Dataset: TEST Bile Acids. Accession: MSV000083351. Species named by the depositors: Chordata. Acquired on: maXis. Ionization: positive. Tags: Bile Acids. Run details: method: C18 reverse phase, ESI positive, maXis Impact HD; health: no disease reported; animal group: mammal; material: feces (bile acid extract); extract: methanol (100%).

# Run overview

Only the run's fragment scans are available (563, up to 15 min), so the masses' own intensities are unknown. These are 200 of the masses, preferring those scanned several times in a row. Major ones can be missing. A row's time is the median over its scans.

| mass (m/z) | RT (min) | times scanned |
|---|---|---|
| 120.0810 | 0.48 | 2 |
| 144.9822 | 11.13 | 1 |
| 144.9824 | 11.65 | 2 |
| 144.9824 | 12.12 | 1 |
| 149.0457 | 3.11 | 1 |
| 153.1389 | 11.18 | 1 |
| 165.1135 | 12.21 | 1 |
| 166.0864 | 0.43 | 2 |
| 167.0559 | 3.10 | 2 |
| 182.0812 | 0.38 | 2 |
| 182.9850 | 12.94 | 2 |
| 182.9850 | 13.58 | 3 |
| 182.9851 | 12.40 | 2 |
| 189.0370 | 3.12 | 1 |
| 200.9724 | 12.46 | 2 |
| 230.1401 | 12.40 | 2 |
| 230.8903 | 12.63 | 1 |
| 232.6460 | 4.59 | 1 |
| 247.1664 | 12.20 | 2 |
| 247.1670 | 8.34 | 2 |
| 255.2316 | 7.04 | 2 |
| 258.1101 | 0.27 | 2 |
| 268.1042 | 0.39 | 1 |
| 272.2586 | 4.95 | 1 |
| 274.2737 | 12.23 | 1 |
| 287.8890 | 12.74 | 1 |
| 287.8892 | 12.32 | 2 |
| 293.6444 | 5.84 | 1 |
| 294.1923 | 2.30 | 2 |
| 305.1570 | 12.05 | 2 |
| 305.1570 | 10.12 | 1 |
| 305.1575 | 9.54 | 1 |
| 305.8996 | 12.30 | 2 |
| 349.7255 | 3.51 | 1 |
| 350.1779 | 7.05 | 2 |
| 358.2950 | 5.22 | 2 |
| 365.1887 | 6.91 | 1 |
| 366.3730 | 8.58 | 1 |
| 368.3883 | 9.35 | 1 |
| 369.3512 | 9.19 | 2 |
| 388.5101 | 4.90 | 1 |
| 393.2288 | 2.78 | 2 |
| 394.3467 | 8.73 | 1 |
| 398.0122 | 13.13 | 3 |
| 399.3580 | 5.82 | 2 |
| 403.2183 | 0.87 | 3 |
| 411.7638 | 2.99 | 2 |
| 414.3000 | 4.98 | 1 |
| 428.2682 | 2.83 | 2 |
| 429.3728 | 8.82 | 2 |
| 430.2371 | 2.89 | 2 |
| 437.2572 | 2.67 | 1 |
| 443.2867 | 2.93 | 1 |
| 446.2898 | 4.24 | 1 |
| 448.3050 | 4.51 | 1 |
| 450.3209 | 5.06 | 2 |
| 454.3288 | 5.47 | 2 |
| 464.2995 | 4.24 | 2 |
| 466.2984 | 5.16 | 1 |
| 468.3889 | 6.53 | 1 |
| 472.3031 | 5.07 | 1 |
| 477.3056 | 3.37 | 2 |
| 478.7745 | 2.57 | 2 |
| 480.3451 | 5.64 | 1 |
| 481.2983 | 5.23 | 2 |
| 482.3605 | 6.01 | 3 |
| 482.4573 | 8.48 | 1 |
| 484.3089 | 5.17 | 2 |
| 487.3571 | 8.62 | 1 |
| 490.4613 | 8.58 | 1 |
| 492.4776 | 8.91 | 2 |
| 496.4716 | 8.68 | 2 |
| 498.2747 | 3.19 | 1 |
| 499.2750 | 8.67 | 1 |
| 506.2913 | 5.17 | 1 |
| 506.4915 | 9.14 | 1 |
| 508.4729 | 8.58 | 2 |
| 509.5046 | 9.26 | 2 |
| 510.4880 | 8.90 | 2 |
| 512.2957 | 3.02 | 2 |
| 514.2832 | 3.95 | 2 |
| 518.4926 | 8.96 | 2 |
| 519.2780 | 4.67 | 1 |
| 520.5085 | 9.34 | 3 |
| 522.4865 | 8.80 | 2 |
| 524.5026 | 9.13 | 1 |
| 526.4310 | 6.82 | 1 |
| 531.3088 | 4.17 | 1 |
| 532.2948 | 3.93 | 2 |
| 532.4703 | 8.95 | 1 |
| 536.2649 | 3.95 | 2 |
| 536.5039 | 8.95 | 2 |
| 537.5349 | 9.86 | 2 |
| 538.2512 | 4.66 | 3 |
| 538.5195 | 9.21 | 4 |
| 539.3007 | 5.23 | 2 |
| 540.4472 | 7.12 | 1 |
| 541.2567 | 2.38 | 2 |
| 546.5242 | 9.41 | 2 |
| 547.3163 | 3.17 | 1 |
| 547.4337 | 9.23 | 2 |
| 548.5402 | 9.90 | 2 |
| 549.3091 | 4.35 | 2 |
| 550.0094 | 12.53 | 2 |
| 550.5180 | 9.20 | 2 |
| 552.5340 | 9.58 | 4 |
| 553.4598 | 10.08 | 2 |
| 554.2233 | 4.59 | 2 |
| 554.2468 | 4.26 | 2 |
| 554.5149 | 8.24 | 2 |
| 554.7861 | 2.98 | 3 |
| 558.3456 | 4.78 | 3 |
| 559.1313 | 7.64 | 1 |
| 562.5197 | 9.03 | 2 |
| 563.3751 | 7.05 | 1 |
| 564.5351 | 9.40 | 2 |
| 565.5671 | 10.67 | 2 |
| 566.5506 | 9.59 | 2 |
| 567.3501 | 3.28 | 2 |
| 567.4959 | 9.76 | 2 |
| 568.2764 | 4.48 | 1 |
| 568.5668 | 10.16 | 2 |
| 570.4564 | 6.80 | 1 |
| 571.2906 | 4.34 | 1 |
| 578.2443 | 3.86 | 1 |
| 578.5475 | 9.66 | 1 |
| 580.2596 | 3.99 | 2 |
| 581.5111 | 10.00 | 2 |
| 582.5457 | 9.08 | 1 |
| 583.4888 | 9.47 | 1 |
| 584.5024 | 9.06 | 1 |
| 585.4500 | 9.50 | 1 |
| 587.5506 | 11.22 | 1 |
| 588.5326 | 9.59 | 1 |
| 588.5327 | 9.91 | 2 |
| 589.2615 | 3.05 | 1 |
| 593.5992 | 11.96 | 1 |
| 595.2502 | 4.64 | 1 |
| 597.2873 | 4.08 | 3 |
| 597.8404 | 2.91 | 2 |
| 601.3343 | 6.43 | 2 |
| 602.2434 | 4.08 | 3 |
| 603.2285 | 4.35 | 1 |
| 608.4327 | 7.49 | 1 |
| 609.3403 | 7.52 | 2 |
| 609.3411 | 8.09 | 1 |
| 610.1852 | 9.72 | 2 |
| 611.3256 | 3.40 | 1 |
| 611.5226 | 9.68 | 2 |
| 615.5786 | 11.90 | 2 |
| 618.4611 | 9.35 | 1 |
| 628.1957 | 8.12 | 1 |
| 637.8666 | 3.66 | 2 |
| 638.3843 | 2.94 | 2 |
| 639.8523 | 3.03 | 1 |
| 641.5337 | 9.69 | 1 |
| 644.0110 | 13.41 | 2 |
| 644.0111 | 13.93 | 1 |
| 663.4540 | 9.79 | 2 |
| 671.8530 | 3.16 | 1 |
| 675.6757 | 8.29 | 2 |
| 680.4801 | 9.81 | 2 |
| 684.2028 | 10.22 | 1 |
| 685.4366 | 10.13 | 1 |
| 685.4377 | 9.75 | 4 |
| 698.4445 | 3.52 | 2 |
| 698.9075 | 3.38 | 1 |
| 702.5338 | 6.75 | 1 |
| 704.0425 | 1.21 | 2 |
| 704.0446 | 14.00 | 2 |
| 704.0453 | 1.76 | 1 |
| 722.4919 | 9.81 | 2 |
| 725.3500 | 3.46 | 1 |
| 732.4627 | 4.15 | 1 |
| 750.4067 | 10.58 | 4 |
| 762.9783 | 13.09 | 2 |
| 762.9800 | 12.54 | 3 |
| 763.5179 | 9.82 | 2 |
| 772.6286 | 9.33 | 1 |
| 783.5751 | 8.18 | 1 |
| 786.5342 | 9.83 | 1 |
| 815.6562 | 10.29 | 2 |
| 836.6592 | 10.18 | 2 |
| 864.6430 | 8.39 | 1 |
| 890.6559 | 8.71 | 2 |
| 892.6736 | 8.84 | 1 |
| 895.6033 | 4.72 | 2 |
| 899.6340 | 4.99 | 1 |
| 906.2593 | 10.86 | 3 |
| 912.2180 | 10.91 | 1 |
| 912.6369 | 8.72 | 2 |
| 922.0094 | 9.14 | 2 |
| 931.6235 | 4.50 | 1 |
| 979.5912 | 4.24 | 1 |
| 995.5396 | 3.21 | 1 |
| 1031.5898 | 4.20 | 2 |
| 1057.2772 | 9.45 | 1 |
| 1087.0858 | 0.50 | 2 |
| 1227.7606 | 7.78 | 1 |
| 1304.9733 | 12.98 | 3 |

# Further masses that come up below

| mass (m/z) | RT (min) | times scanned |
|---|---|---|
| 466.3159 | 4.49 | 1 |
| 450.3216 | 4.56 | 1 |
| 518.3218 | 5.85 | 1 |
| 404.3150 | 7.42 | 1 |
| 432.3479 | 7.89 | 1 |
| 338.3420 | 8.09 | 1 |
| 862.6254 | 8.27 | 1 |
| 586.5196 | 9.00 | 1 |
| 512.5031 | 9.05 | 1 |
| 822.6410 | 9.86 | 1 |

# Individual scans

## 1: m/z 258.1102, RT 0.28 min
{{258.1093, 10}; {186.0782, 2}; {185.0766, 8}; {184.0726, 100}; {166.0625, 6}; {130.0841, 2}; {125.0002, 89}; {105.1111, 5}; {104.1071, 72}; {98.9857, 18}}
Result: [M+H]+, C8H20NO6P, C[N+](C)(C)CCOP(=O)([O-])OCC(O)CO, Glycero-3-phosphocholine [level 2]. Belongs to Glycerophospholipids.
Assigned peaks: 258.1093 C8H21NO6P+ precursor | 184.0726 C5H15NO4P+ phosphocholine head group | 166.0625 C5H13NO3P+ from *P(=O)([O-])OCC[N+](C)(C)C | 125.0002 C2H6O4P+ | 104.1071 C5H14NO+ choline

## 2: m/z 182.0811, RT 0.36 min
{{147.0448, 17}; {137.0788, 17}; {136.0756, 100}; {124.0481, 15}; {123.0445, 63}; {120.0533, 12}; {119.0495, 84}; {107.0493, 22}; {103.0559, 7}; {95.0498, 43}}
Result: Tentative: Tyrosine (C9H11NO3, [M+H]+), NC(Cc1ccc(O)cc1)C(=O)O, or a close isomer. Alternative with the same formula: o-Tyrosine (NC(Cc1ccccc1O)C(=O)O). Belongs to Organic acids and derivatives / Carboxylic acids and derivatives.
Assigned peaks: 147.0448 C9H7O2+ loss of H2O + NH3 | 136.0756 C8H10NO+ loss of CH2O2 | 123.0445 C7H7O2+ loss of C2H5NO | 119.0495 C8H7O+ loss of CH5NO2 | 107.0493 C7H7O+ loss of C2H5NO2 | 95.0498 C6H7O+ loss of C3H5NO2

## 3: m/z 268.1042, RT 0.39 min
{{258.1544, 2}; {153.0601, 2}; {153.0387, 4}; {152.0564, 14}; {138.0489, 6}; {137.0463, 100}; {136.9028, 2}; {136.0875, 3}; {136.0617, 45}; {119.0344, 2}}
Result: [M+H]+ of C10H13N5O4; best candidate, uncertain: Adenosine, Nc1ncnc2c1ncn2C1OC(CO)C(O)C1O. Confidence 0.64. Class: Purine nucleosides.
Possible structures for C10H13N5O4 [M+H]+ (probability): Adenosine, Nc1ncnc2c1ncn2C1OC(CO)C(O)C1O 0.64 | 2'-Deoxyguanosine, N=c1nc(O)c2ncn(C3CC(O)C(CO)O3)c2[nH]1 0.03 | not listed 0.33
Assigned peaks: 152.0564 C5H6N5O+ | 137.0463 C5H5N4O+ | 136.0617 C5H6N5+

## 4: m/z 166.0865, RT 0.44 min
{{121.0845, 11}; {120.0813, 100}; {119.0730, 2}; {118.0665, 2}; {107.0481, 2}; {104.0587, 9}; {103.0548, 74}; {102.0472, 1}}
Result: Best structure, with high confidence: Phenylalanine, NC(Cc1ccccc1)C(=O)O (C9H11NO2, [M+H]+). Confidence 0.93. Class: Carboxylic acids and derivatives.
Possible structures for C9H11NO2 [M+H]+ (probability): Phenylalanine, NC(Cc1ccccc1)C(=O)O 0.93 | not listed 0.07
Assigned peaks: 120.0813 C8H10N+ phenylalanine immonium | 103.0548 C8H7+ loss of CH5NO2

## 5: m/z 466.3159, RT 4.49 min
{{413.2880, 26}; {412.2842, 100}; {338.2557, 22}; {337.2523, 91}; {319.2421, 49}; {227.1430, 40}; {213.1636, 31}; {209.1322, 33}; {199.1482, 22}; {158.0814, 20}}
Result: Level 2: glycocholic acid | C26H43NO6 | [M+H]+ | CC(CCC(=O)NCC(=O)O)C1CCC2C3C(O)CC4CC(O)CCC4(C)C3CC(O)C12C Stereochemistry is not determined. (Steroids and steroid derivatives).
Assigned peaks: 412.2842 C26H38NO3+ loss of 3 H2O | 337.2523 C24H33O+ | 319.2421 C24H31+ | 227.1430 C16H19O+ | 213.1636 C16H21+ | 209.1322 C16H17+ | 199.1482 C15H19+ | 158.0814 C7H12NO3+ from *C(C)CCC(=O)NCC(=O)O

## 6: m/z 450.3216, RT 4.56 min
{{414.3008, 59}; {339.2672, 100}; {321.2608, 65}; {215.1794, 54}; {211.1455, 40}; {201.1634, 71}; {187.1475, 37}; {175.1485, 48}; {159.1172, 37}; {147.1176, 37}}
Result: [M+H]+ of C26H43NO5, probably Glycoursodeoxycholic acid, CC(CCC(=O)NCC(=O)O)C1CCC2C3C(O)CC4CC(O)CCC4(C)C3CCC12C. Confidence 0.81. Class: Steroids and steroid derivatives.
Possible structures for C26H43NO5 [M+H]+ (probability): Glycoursodeoxycholic acid, CC(CCC(=O)NCC(=O)O)C1CCC2C3C(O)CC4CC(O)CCC4(C)C3CCC12C 0.81 | glycodeoxycholic acid, CC(CCC(=O)NCC(=O)O)C1CCC2C3CCC4CC(O)CCC4(C)C3CC(O)C12C 0.03 | not listed 0.16
Assigned peaks: 414.3008 C26H40NO3+ loss of 2 H2O | 339.2672 C24H35O+ | 215.1794 C16H23+ | 201.1634 C15H21+ | 187.1475 C14H19+ | 175.1485 C13H19+ | 159.1172 C12H15+ | 147.1176 C11H15+

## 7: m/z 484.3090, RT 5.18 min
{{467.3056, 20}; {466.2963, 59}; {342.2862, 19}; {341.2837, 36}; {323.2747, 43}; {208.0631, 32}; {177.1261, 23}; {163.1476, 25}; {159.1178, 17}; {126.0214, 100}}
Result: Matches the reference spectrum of Taurolithocholic acid. Formula C26H45NO5S, ion [M+H]+, structure C1(O)CCC2(C)C(CCC3C2CCC2(C)C(C(C)CCC(=O)NCCS(=O)(=O)O)CCC32)C1. The spectrum does not separate it from CC(CCC(=O)NCCS(=O)(=O)O)C1CCC2C3CCC4CCCCC4(C)C3CC(O)C12C. Compound class: Steroids and steroid derivatives.
Assigned peaks: 467.3056 C26H45NO4S+• | 341.2837 C24H37O+ | 323.2747 C24H35+ | 208.0631 C7H14NO4S+ | 163.1476 C12H19+ | 159.1178 C12H15+ | 126.0214 C2H8NO3S+

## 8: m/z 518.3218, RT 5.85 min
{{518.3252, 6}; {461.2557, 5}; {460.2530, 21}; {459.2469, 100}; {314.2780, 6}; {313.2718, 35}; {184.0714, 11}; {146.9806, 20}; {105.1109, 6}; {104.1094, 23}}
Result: A weak lead: LPC 16:0, C24H50NO7P, [M+Na]+. A better scan would help confirm this. Confidence 0.68.
Assigned peaks: 518.3252 C24H50NNaO7P+ precursor | 459.2469 C21H41NaO7P+ loss of C3H9N

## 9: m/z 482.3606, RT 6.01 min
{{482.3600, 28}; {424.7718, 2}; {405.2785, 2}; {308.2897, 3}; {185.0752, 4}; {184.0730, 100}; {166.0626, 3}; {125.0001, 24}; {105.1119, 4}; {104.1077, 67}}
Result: Likely the lipid LPC O-16:0 (C24H52NO6P, [M+H]+). Confidence 0.88.
Assigned peaks: 482.3600 C24H53NO6P+ precursor | 184.0730 C5H15NO4P+ | 125.0001 C2H6O4P+ | 104.1077 C5H14NO+

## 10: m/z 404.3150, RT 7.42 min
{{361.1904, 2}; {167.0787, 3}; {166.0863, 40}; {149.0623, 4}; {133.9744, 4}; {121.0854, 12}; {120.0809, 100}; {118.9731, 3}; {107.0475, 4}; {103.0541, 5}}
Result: Level 2: Phe-C16:0 | C25H41NO3 | [M+H]+ | CCCCCCCCCCCCCCCC(=O)NC(Cc1ccccc1)C(=O)O Ambiguous: FA 16:0 amide of phenylalanine fits too.
Assigned peaks: 166.0863 C9H12NO2+ | 120.0809 C8H10N+ | 103.0541 C8H7+

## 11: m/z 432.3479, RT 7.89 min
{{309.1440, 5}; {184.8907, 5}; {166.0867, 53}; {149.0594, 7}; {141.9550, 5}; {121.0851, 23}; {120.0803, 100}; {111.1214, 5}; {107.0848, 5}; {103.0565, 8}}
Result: C27H45NO3, [M+H]+, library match (level 2). SMILES CCCCCCCCCCCCCCCCCC(=O)NC(Cc1ccccc1)C(=O)O The spectrum does not place double bonds or branches.
Assigned peaks: 166.0867 C9H12NO2+ | 149.0594 C9H9O2+ | 120.0803 C8H10N+

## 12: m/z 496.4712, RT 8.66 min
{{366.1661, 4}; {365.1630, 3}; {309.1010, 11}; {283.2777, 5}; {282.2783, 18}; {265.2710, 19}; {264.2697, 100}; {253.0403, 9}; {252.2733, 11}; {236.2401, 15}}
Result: [M+H]+ of Cer 18:1;O2/13:0, C31H61NO3 (rule-based lipid annotation). Double-bond positions are not determined.
Assigned peaks: 282.2783 C18H36NO+ | 264.2697 C18H34N+

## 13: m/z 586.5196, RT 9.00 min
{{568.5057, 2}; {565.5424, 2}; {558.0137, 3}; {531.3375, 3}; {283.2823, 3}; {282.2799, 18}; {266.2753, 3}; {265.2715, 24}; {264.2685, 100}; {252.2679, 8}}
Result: A weak lead: Cer 38:5;O2, C38H67NO3, [M+H]+. A better scan would help confirm this. Confidence 0.51.
Assigned peaks: 282.2799 C18H36NO+ | 264.2685 C18H34N+ | 252.2679 C17H34N+

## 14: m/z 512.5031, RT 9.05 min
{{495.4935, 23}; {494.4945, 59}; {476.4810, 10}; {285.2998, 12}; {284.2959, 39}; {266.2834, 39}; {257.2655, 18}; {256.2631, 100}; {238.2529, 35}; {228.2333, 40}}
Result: A weak lead: Cer 32:0;O2, C32H65NO3, [M+H]+. Confidence 0.61.
Assigned peaks: 494.4945 C32H64NO2+ loss of H2O | 476.4810 C32H62NO+ loss of 2 H2O | 284.2959 C18H38NO+ | 266.2834 C18H36N+ | 256.2631 C16H34NO+ | 238.2529 C16H32N+

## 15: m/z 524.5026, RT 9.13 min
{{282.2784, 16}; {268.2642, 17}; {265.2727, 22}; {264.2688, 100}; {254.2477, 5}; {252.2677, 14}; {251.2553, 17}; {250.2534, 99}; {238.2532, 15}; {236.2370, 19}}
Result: Fragments are those of a ceramide. Mass fits Cer 33:1;O2, C33H65NO3, as [M+H]+. Sum composition; the individual chains are not resolved.
Assigned peaks: 282.2784 C18H36NO+ | 268.2642 C17H34NO+ | 264.2688 C18H34N+ | 254.2477 C16H32NO+ | 250.2534 C17H32N+ | 238.2532 C16H32N+ | 236.2370 C16H30N+

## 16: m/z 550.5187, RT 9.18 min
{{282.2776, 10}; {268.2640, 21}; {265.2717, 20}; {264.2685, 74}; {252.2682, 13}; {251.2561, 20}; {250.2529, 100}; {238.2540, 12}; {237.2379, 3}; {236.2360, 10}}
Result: [M+H]+ of Cer 35:2;O2, C35H67NO3 (rule-based lipid annotation). Only the total of carbons and double bonds is known.
Assigned peaks: 268.2640 C17H34NO+ | 264.2685 C18H34N+ | 252.2682 C17H34N+ | 250.2529 C17H32N+ | 238.2540 C16H32N+

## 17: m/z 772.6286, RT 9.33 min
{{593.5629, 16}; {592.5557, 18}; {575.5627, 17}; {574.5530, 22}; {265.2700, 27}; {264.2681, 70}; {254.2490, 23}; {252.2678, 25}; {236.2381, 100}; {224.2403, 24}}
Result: [M+H]+ of HexCer 38:1;O3, C44H85NO9. Confidence 1.00.
Assigned peaks: 592.5557 C42H72O+• | 264.2681 C18H34N+ | 252.2678 C17H34N+ | 236.2381 C16H30N+

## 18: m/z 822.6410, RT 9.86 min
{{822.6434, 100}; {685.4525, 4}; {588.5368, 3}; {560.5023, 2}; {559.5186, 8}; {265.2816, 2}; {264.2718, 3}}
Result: Likely the lipid HexCer 40:1;O3 (C46H89NO9, [M+Na]+). Another ion of the same compound would help confirm this. Confidence 0.78.
Assigned peaks: 822.6434 C46H89NNaO9+ precursor | 588.5368 C38H70NO3+

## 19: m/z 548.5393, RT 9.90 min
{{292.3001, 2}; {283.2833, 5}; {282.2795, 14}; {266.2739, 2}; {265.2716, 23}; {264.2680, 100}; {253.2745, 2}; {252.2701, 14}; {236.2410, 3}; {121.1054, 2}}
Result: Lipid: Cer 18:1;O2/18:0 (C36H71NO3, [M+H-H2O]+).
Assigned peaks: 282.2795 C18H36NO+ | 264.2680 C18H34N+

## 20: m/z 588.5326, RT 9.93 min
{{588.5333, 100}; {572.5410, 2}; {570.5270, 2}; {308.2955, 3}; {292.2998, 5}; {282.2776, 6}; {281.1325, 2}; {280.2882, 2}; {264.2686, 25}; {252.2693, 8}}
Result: Likely the lipid Cer 38:4;O2 (C38H69NO3, [M+H]+). Confidence 0.73.
Assigned peaks: 588.5333 C38H70NO3+ precursor | 570.5270 C38H68NO2+ loss of H2O | 308.2955 C20H38NO+ | 292.2998 C20H38N+ | 264.2686 C18H34N+ | 252.2693 C17H34N+

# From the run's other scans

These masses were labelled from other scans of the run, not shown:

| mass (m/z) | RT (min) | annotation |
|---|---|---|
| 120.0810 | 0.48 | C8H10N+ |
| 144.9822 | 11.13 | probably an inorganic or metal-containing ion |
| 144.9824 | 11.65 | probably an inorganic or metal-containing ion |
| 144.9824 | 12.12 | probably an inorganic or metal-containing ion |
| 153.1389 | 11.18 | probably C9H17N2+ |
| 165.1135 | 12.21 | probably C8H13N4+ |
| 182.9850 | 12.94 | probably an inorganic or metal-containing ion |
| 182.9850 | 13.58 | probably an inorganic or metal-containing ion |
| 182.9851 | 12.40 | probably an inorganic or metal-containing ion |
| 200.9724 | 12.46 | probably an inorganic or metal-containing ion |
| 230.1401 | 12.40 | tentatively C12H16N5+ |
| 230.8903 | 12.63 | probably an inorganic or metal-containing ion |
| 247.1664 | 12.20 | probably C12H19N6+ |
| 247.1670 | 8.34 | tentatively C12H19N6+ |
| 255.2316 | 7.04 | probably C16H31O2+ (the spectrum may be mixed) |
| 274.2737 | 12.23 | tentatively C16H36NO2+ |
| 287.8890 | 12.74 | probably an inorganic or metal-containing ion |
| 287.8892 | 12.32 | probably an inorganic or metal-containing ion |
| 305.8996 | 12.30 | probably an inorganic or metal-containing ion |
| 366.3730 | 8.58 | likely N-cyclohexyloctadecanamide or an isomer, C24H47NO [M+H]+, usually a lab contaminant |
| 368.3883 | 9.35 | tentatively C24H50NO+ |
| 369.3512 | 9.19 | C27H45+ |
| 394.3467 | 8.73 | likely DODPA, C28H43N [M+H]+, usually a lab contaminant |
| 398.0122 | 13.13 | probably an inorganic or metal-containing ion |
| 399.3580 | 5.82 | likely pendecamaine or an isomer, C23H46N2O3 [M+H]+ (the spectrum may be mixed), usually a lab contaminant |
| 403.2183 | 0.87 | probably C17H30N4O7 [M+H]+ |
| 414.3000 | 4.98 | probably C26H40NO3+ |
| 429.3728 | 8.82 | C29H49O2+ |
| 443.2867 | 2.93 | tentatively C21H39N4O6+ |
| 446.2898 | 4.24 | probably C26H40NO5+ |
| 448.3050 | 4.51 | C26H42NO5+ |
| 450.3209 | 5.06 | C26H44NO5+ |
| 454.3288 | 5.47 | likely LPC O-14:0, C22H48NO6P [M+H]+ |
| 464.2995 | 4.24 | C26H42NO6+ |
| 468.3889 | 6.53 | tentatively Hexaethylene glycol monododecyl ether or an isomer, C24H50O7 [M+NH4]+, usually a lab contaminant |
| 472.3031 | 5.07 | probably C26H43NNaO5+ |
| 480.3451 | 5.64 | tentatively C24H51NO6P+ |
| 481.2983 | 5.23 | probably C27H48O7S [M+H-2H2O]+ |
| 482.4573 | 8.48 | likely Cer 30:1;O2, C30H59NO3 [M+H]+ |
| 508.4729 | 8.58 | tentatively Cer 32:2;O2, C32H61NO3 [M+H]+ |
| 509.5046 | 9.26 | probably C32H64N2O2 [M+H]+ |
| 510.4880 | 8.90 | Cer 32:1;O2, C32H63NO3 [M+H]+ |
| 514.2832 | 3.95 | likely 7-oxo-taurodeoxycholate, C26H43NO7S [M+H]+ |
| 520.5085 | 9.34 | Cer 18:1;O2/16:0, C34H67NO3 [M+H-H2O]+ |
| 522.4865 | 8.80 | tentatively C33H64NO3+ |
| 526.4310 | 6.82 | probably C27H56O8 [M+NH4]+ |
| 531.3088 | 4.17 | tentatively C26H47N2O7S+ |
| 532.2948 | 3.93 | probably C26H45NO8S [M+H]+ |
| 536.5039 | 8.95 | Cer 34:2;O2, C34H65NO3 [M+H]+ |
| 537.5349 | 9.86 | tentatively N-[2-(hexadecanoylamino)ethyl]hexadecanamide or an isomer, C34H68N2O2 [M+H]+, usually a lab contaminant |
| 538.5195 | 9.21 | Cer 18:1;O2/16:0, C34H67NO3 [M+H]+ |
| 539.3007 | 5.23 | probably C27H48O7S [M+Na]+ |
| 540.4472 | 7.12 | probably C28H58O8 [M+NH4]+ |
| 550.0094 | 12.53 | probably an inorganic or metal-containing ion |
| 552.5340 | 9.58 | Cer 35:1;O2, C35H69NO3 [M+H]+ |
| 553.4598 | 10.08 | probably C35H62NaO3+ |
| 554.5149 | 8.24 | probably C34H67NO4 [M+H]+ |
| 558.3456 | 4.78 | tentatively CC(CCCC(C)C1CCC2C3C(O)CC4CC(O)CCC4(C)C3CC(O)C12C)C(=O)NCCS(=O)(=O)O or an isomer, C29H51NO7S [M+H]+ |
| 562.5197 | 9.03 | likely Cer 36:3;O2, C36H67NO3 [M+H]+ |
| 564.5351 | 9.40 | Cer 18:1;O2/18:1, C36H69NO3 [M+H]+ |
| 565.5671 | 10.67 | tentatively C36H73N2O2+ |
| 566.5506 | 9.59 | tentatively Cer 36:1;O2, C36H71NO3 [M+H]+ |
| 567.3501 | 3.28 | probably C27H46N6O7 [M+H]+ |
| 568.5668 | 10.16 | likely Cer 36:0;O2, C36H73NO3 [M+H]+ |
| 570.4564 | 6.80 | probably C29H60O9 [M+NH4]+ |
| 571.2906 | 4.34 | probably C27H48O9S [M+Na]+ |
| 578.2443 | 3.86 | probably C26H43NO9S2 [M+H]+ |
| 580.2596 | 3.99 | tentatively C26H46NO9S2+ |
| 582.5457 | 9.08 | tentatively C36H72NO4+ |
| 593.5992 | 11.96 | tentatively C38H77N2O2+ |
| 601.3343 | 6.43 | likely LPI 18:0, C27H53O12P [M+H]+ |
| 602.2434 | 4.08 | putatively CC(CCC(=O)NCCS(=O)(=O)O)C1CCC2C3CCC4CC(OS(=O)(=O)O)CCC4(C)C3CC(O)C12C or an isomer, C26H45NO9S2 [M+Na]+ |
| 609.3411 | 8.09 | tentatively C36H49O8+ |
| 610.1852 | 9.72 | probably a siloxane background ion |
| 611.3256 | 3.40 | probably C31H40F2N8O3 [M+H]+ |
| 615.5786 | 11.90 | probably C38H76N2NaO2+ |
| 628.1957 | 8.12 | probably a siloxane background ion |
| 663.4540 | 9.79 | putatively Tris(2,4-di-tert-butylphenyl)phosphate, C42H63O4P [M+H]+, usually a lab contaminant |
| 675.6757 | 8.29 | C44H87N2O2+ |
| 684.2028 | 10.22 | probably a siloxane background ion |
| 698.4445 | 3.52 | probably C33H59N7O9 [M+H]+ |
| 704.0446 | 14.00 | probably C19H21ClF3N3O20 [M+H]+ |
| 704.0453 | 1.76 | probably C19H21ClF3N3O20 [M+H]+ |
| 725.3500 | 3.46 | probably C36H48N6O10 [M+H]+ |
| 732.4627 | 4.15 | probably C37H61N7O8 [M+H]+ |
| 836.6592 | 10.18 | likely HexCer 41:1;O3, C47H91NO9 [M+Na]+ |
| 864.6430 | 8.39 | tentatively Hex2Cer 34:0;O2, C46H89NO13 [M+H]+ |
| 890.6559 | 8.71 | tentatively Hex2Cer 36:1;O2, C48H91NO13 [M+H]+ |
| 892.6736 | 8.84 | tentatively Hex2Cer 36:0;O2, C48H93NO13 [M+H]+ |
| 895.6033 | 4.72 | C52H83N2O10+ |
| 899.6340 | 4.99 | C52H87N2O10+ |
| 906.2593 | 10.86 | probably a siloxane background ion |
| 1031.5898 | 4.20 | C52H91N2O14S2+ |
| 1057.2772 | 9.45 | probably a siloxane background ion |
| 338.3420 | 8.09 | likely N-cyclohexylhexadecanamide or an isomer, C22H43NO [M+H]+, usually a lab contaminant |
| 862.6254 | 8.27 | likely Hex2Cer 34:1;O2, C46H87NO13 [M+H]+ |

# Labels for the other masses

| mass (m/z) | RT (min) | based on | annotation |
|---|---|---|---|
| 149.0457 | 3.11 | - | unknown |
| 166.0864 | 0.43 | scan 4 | Phenylalanine, C9H11NO2 [M+H]+ |
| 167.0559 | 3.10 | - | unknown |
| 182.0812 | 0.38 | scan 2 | tentatively Tyrosine or an isomer, C9H11NO3 [M+H]+ |
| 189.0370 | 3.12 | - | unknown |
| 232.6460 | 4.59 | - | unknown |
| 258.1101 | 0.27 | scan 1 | putatively Glycero-3-phosphocholine, C8H20NO6P [M+H]+ |
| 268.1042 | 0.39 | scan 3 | tentatively Adenosine, C10H13N5O4 [M+H]+ |
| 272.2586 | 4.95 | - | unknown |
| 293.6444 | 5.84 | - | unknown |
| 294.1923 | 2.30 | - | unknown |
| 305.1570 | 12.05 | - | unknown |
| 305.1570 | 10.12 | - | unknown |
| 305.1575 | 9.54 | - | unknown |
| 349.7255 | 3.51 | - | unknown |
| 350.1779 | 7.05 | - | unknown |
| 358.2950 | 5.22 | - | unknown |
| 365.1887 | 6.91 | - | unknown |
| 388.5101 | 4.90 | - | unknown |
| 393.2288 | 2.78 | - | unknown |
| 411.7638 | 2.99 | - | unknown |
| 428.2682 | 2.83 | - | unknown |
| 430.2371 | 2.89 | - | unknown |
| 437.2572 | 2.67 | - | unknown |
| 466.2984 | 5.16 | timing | probably [M+H-H2O]+ of the molecule that gives 484.3089 (putatively Taurolithocholic acid or an isomer) |
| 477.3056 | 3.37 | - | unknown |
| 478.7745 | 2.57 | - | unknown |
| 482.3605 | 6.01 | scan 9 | likely LPC O-16:0, C24H52NO6P [M+H]+ |
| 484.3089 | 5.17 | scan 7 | putatively Taurolithocholic acid or an isomer, C26H45NO5S [M+H]+ |
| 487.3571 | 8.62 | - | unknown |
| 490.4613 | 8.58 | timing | probably [M+H-H2O]+ of the molecule that gives 508.4729 (tentatively Cer 32:2;O2) |
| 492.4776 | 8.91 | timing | probably [M+H-H2O]+ of the molecule that gives 510.4880 (Cer 32:1;O2) |
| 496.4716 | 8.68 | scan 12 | Cer 18:1;O2/13:0, C31H61NO3 [M+H]+ |
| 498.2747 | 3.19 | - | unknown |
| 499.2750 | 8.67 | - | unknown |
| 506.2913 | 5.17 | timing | probably [M+Na]+ of the molecule that gives 484.3089 (putatively Taurolithocholic acid or an isomer) |
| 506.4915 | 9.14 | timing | probably [M+H-H2O]+ of the molecule that gives 524.5026 (Cer 33:1;O2) |
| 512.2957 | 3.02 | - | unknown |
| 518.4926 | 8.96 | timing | probably [M+H-H2O]+ of the molecule that gives 536.5039 (Cer 34:2;O2) |
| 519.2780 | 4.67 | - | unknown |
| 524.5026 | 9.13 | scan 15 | Cer 33:1;O2, C33H65NO3 [M+H]+ |
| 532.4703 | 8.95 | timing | probably [M+Na]+ of the molecule that gives 510.4880 (Cer 32:1;O2) |
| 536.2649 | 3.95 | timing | probably [M+Na]+ of the molecule that gives 514.2832 (likely 7-oxo-taurodeoxycholate) |
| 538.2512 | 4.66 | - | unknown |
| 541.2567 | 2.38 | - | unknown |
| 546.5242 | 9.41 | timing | probably [M+H-H2O]+ of the molecule that gives 564.5351 (Cer 18:1;O2/18:1) |
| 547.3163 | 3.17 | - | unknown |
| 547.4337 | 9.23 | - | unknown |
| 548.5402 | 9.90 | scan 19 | Cer 18:1;O2/18:0, C36H71NO3 [M+H-H2O]+ |
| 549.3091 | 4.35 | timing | probably [M+H]+ of the molecule that gives 571.2906 (C27H48O9S) |
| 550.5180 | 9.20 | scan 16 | Cer 35:2;O2, C35H67NO3 [M+H]+ |
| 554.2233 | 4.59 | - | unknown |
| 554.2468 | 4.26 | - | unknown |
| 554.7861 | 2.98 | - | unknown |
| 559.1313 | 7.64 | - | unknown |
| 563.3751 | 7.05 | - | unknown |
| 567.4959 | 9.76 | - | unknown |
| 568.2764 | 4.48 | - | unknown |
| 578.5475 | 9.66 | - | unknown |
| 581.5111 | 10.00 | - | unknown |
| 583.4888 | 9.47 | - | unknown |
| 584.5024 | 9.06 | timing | probably [M+Na]+ of the molecule that gives 562.5197 (likely Cer 36:3;O2) |
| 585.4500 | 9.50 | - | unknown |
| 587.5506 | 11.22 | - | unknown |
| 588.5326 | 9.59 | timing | probably [M+Na]+ of the molecule that gives 566.5506 (tentatively Cer 36:1;O2) |
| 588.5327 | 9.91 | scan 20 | likely Cer 38:4;O2, C38H69NO3 [M+H]+ |
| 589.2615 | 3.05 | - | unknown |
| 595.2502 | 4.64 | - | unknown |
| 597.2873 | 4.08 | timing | probably [M+NH4]+ of the molecule that gives 602.2434 (C26H45NO9S2) |
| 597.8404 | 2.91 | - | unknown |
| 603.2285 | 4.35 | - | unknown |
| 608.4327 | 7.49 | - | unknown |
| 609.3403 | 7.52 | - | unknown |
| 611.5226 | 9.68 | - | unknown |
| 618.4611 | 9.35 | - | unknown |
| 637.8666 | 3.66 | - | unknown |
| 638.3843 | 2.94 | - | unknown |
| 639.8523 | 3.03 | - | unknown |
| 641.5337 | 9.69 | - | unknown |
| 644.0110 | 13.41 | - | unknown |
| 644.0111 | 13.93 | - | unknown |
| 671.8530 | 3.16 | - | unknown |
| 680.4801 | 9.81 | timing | probably [M+NH4]+ of the molecule that gives 663.4540 (putatively Tris(2,4-di-tert-butylphenyl)phosphate), usually a lab contaminant |
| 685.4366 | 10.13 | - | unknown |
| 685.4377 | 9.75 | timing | probably [M+Na]+ of the molecule that gives 663.4540 (putatively Tris(2,4-di-tert-butylphenyl)phosphate), usually a lab contaminant |
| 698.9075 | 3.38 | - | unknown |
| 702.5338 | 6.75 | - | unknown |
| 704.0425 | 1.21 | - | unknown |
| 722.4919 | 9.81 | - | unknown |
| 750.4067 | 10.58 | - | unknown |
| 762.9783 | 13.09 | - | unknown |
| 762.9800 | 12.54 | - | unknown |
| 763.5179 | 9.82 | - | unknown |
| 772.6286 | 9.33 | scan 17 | HexCer 38:1;O3, C44H85NO9 [M+H]+ |
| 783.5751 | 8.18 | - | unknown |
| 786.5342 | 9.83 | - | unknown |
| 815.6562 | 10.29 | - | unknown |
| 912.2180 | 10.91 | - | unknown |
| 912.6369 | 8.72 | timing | probably [M+Na]+ of the molecule that gives 890.6559 (tentatively Hex2Cer 36:1;O2) |
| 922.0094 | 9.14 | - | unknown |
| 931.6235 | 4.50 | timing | probably [2M+H]+ of the molecule that gives 466.3159 (putatively glycocholic acid) |
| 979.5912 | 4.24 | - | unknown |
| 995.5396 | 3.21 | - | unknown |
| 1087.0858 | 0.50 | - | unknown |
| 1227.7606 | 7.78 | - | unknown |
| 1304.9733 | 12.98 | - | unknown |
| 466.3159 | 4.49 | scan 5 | putatively glycocholic acid, C26H43NO6 [M+H]+ |
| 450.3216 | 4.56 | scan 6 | likely Glycoursodeoxycholic acid, C26H43NO5 [M+H]+ |
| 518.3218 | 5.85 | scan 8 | tentatively LPC 16:0, C24H50NO7P [M+Na]+ |
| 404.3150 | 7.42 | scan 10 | putatively Phe-C16:0 or an isomer, C25H41NO3 [M+H]+ |
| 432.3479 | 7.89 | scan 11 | putatively CCCCCCCCCCCCCCCCCC(=O)NC(Cc1ccccc1)C(=O)O or an isomer, C27H45NO3 [M+H]+ |
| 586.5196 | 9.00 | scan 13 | tentatively Cer 38:5;O2, C38H67NO3 [M+H]+ |
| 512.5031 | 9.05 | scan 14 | tentatively Cer 32:0;O2, C32H65NO3 [M+H]+ |
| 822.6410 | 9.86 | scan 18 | likely HexCer 40:1;O3, C46H89NO9 [M+Na]+ |

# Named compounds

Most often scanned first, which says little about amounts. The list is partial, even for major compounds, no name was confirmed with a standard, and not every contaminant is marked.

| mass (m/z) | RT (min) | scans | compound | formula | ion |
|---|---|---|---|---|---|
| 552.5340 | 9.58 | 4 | Cer 35:1;O2 | C35H69NO3 | [M+H]+ |
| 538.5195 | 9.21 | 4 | Cer 18:1;O2/16:0 | C34H67NO3 | [M+H]+ |
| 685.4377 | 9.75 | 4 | putatively Tris(2,4-di-tert-butylphenyl)phosphate, usually a lab contaminant | C42H63O4P | probably [M+Na]+ |
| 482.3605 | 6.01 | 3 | likely LPC O-16:0 | C24H52NO6P | [M+H]+ |
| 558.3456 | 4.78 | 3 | tentatively CC(CCCC(C)C1CCC2C3C(O)CC4CC(O)CCC4(C)C3CC(O)C12C)C(=O)NCCS(=O)(=O)O or an isomer | C29H51NO7S | [M+H]+ |
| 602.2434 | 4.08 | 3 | putatively CC(CCC(=O)NCCS(=O)(=O)O)C1CCC2C3CCC4CC(OS(=O)(=O)O)CCC4(C)C3CC(O)C12C or an isomer | C26H45NO9S2 | [M+Na]+ |
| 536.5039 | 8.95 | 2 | Cer 34:2;O2 | C34H65NO3 | [M+H]+ |
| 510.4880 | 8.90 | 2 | Cer 32:1;O2 | C32H63NO3 | [M+H]+ |
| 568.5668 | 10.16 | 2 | likely Cer 36:0;O2 | C36H73NO3 | [M+H]+ |
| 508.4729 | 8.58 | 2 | tentatively Cer 32:2;O2 | C32H61NO3 | [M+H]+ |
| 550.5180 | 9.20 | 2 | Cer 35:2;O2 | C35H67NO3 | [M+H]+ |
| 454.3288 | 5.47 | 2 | likely LPC O-14:0 | C22H48NO6P | [M+H]+ |
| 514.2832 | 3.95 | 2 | likely 7-oxo-taurodeoxycholate | C26H43NO7S | [M+H]+ |
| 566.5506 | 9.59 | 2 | tentatively Cer 36:1;O2 | C36H71NO3 | [M+H]+ |
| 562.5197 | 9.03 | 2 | likely Cer 36:3;O2 | C36H67NO3 | [M+H]+ |
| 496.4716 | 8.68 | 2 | Cer 18:1;O2/13:0 | C31H61NO3 | [M+H]+ |
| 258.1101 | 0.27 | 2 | putatively Glycero-3-phosphocholine | C8H20NO6P | [M+H]+ |
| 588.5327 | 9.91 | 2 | likely Cer 38:4;O2 | C38H69NO3 | [M+H]+ |
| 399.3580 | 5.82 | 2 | likely pendecamaine or an isomer (the spectrum may be mixed), usually a lab contaminant | C23H46N2O3 | [M+H]+ |
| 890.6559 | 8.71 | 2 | tentatively Hex2Cer 36:1;O2 | C48H91NO13 | [M+H]+ |
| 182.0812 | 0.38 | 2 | tentatively Tyrosine or an isomer | C9H11NO3 | [M+H]+ |
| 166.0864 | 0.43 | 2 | Phenylalanine | C9H11NO2 | [M+H]+ |
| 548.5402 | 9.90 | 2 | Cer 18:1;O2/18:0 | C36H71NO3 | [M+H-H2O]+ |
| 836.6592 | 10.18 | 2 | likely HexCer 41:1;O3 | C47H91NO9 | [M+Na]+ |
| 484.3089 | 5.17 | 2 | putatively Taurolithocholic acid or an isomer | C26H45NO5S | [M+H]+ |
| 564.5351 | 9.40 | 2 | Cer 18:1;O2/18:1 | C36H69NO3 | [M+H]+ |
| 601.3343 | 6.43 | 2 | likely LPI 18:0 | C27H53O12P | [M+H]+ |
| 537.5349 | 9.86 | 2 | tentatively N-[2-(hexadecanoylamino)ethyl]hexadecanamide or an isomer, usually a lab contaminant | C34H68N2O2 | [M+H]+ |
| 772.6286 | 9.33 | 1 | HexCer 38:1;O3 | C44H85NO9 | [M+H]+ |
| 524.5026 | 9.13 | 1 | Cer 33:1;O2 | C33H65NO3 | [M+H]+ |
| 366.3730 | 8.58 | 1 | likely N-cyclohexyloctadecanamide or an isomer, usually a lab contaminant | C24H47NO | [M+H]+ |
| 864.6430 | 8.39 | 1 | tentatively Hex2Cer 34:0;O2 | C46H89NO13 | [M+H]+ |
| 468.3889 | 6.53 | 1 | tentatively Hexaethylene glycol monododecyl ether or an isomer, usually a lab contaminant | C24H50O7 | [M+NH4]+ |
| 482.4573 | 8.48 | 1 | likely Cer 30:1;O2 | C30H59NO3 | [M+H]+ |
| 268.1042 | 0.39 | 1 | tentatively Adenosine | C10H13N5O4 | [M+H]+ |
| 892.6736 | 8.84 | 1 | tentatively Hex2Cer 36:0;O2 | C48H93NO13 | [M+H]+ |
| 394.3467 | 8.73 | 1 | likely DODPA, usually a lab contaminant | C28H43N | [M+H]+ |
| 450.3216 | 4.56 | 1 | likely Glycoursodeoxycholic acid | C26H43NO5 | [M+H]+ |
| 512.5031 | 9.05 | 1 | tentatively Cer 32:0;O2 | C32H65NO3 | [M+H]+ |
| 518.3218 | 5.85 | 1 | tentatively LPC 16:0 | C24H50NO7P | [M+Na]+ |
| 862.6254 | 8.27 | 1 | likely Hex2Cer 34:1;O2 | C46H87NO13 | [M+H]+ |
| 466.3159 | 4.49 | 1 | putatively glycocholic acid | C26H43NO6 | [M+H]+ |
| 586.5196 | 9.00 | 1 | tentatively Cer 38:5;O2 | C38H67NO3 | [M+H]+ |
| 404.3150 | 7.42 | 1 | putatively Phe-C16:0 or an isomer | C25H41NO3 | [M+H]+ |
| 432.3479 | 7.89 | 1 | putatively CCCCCCCCCCCCCCCCCC(=O)NC(Cc1ccccc1)C(=O)O or an isomer | C27H45NO3 | [M+H]+ |
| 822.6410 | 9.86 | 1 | likely HexCer 40:1;O3 | C46H89NO9 | [M+Na]+ |
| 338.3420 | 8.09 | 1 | likely N-cyclohexylhexadecanamide or an isomer, usually a lab contaminant | C22H43NO | [M+H]+ |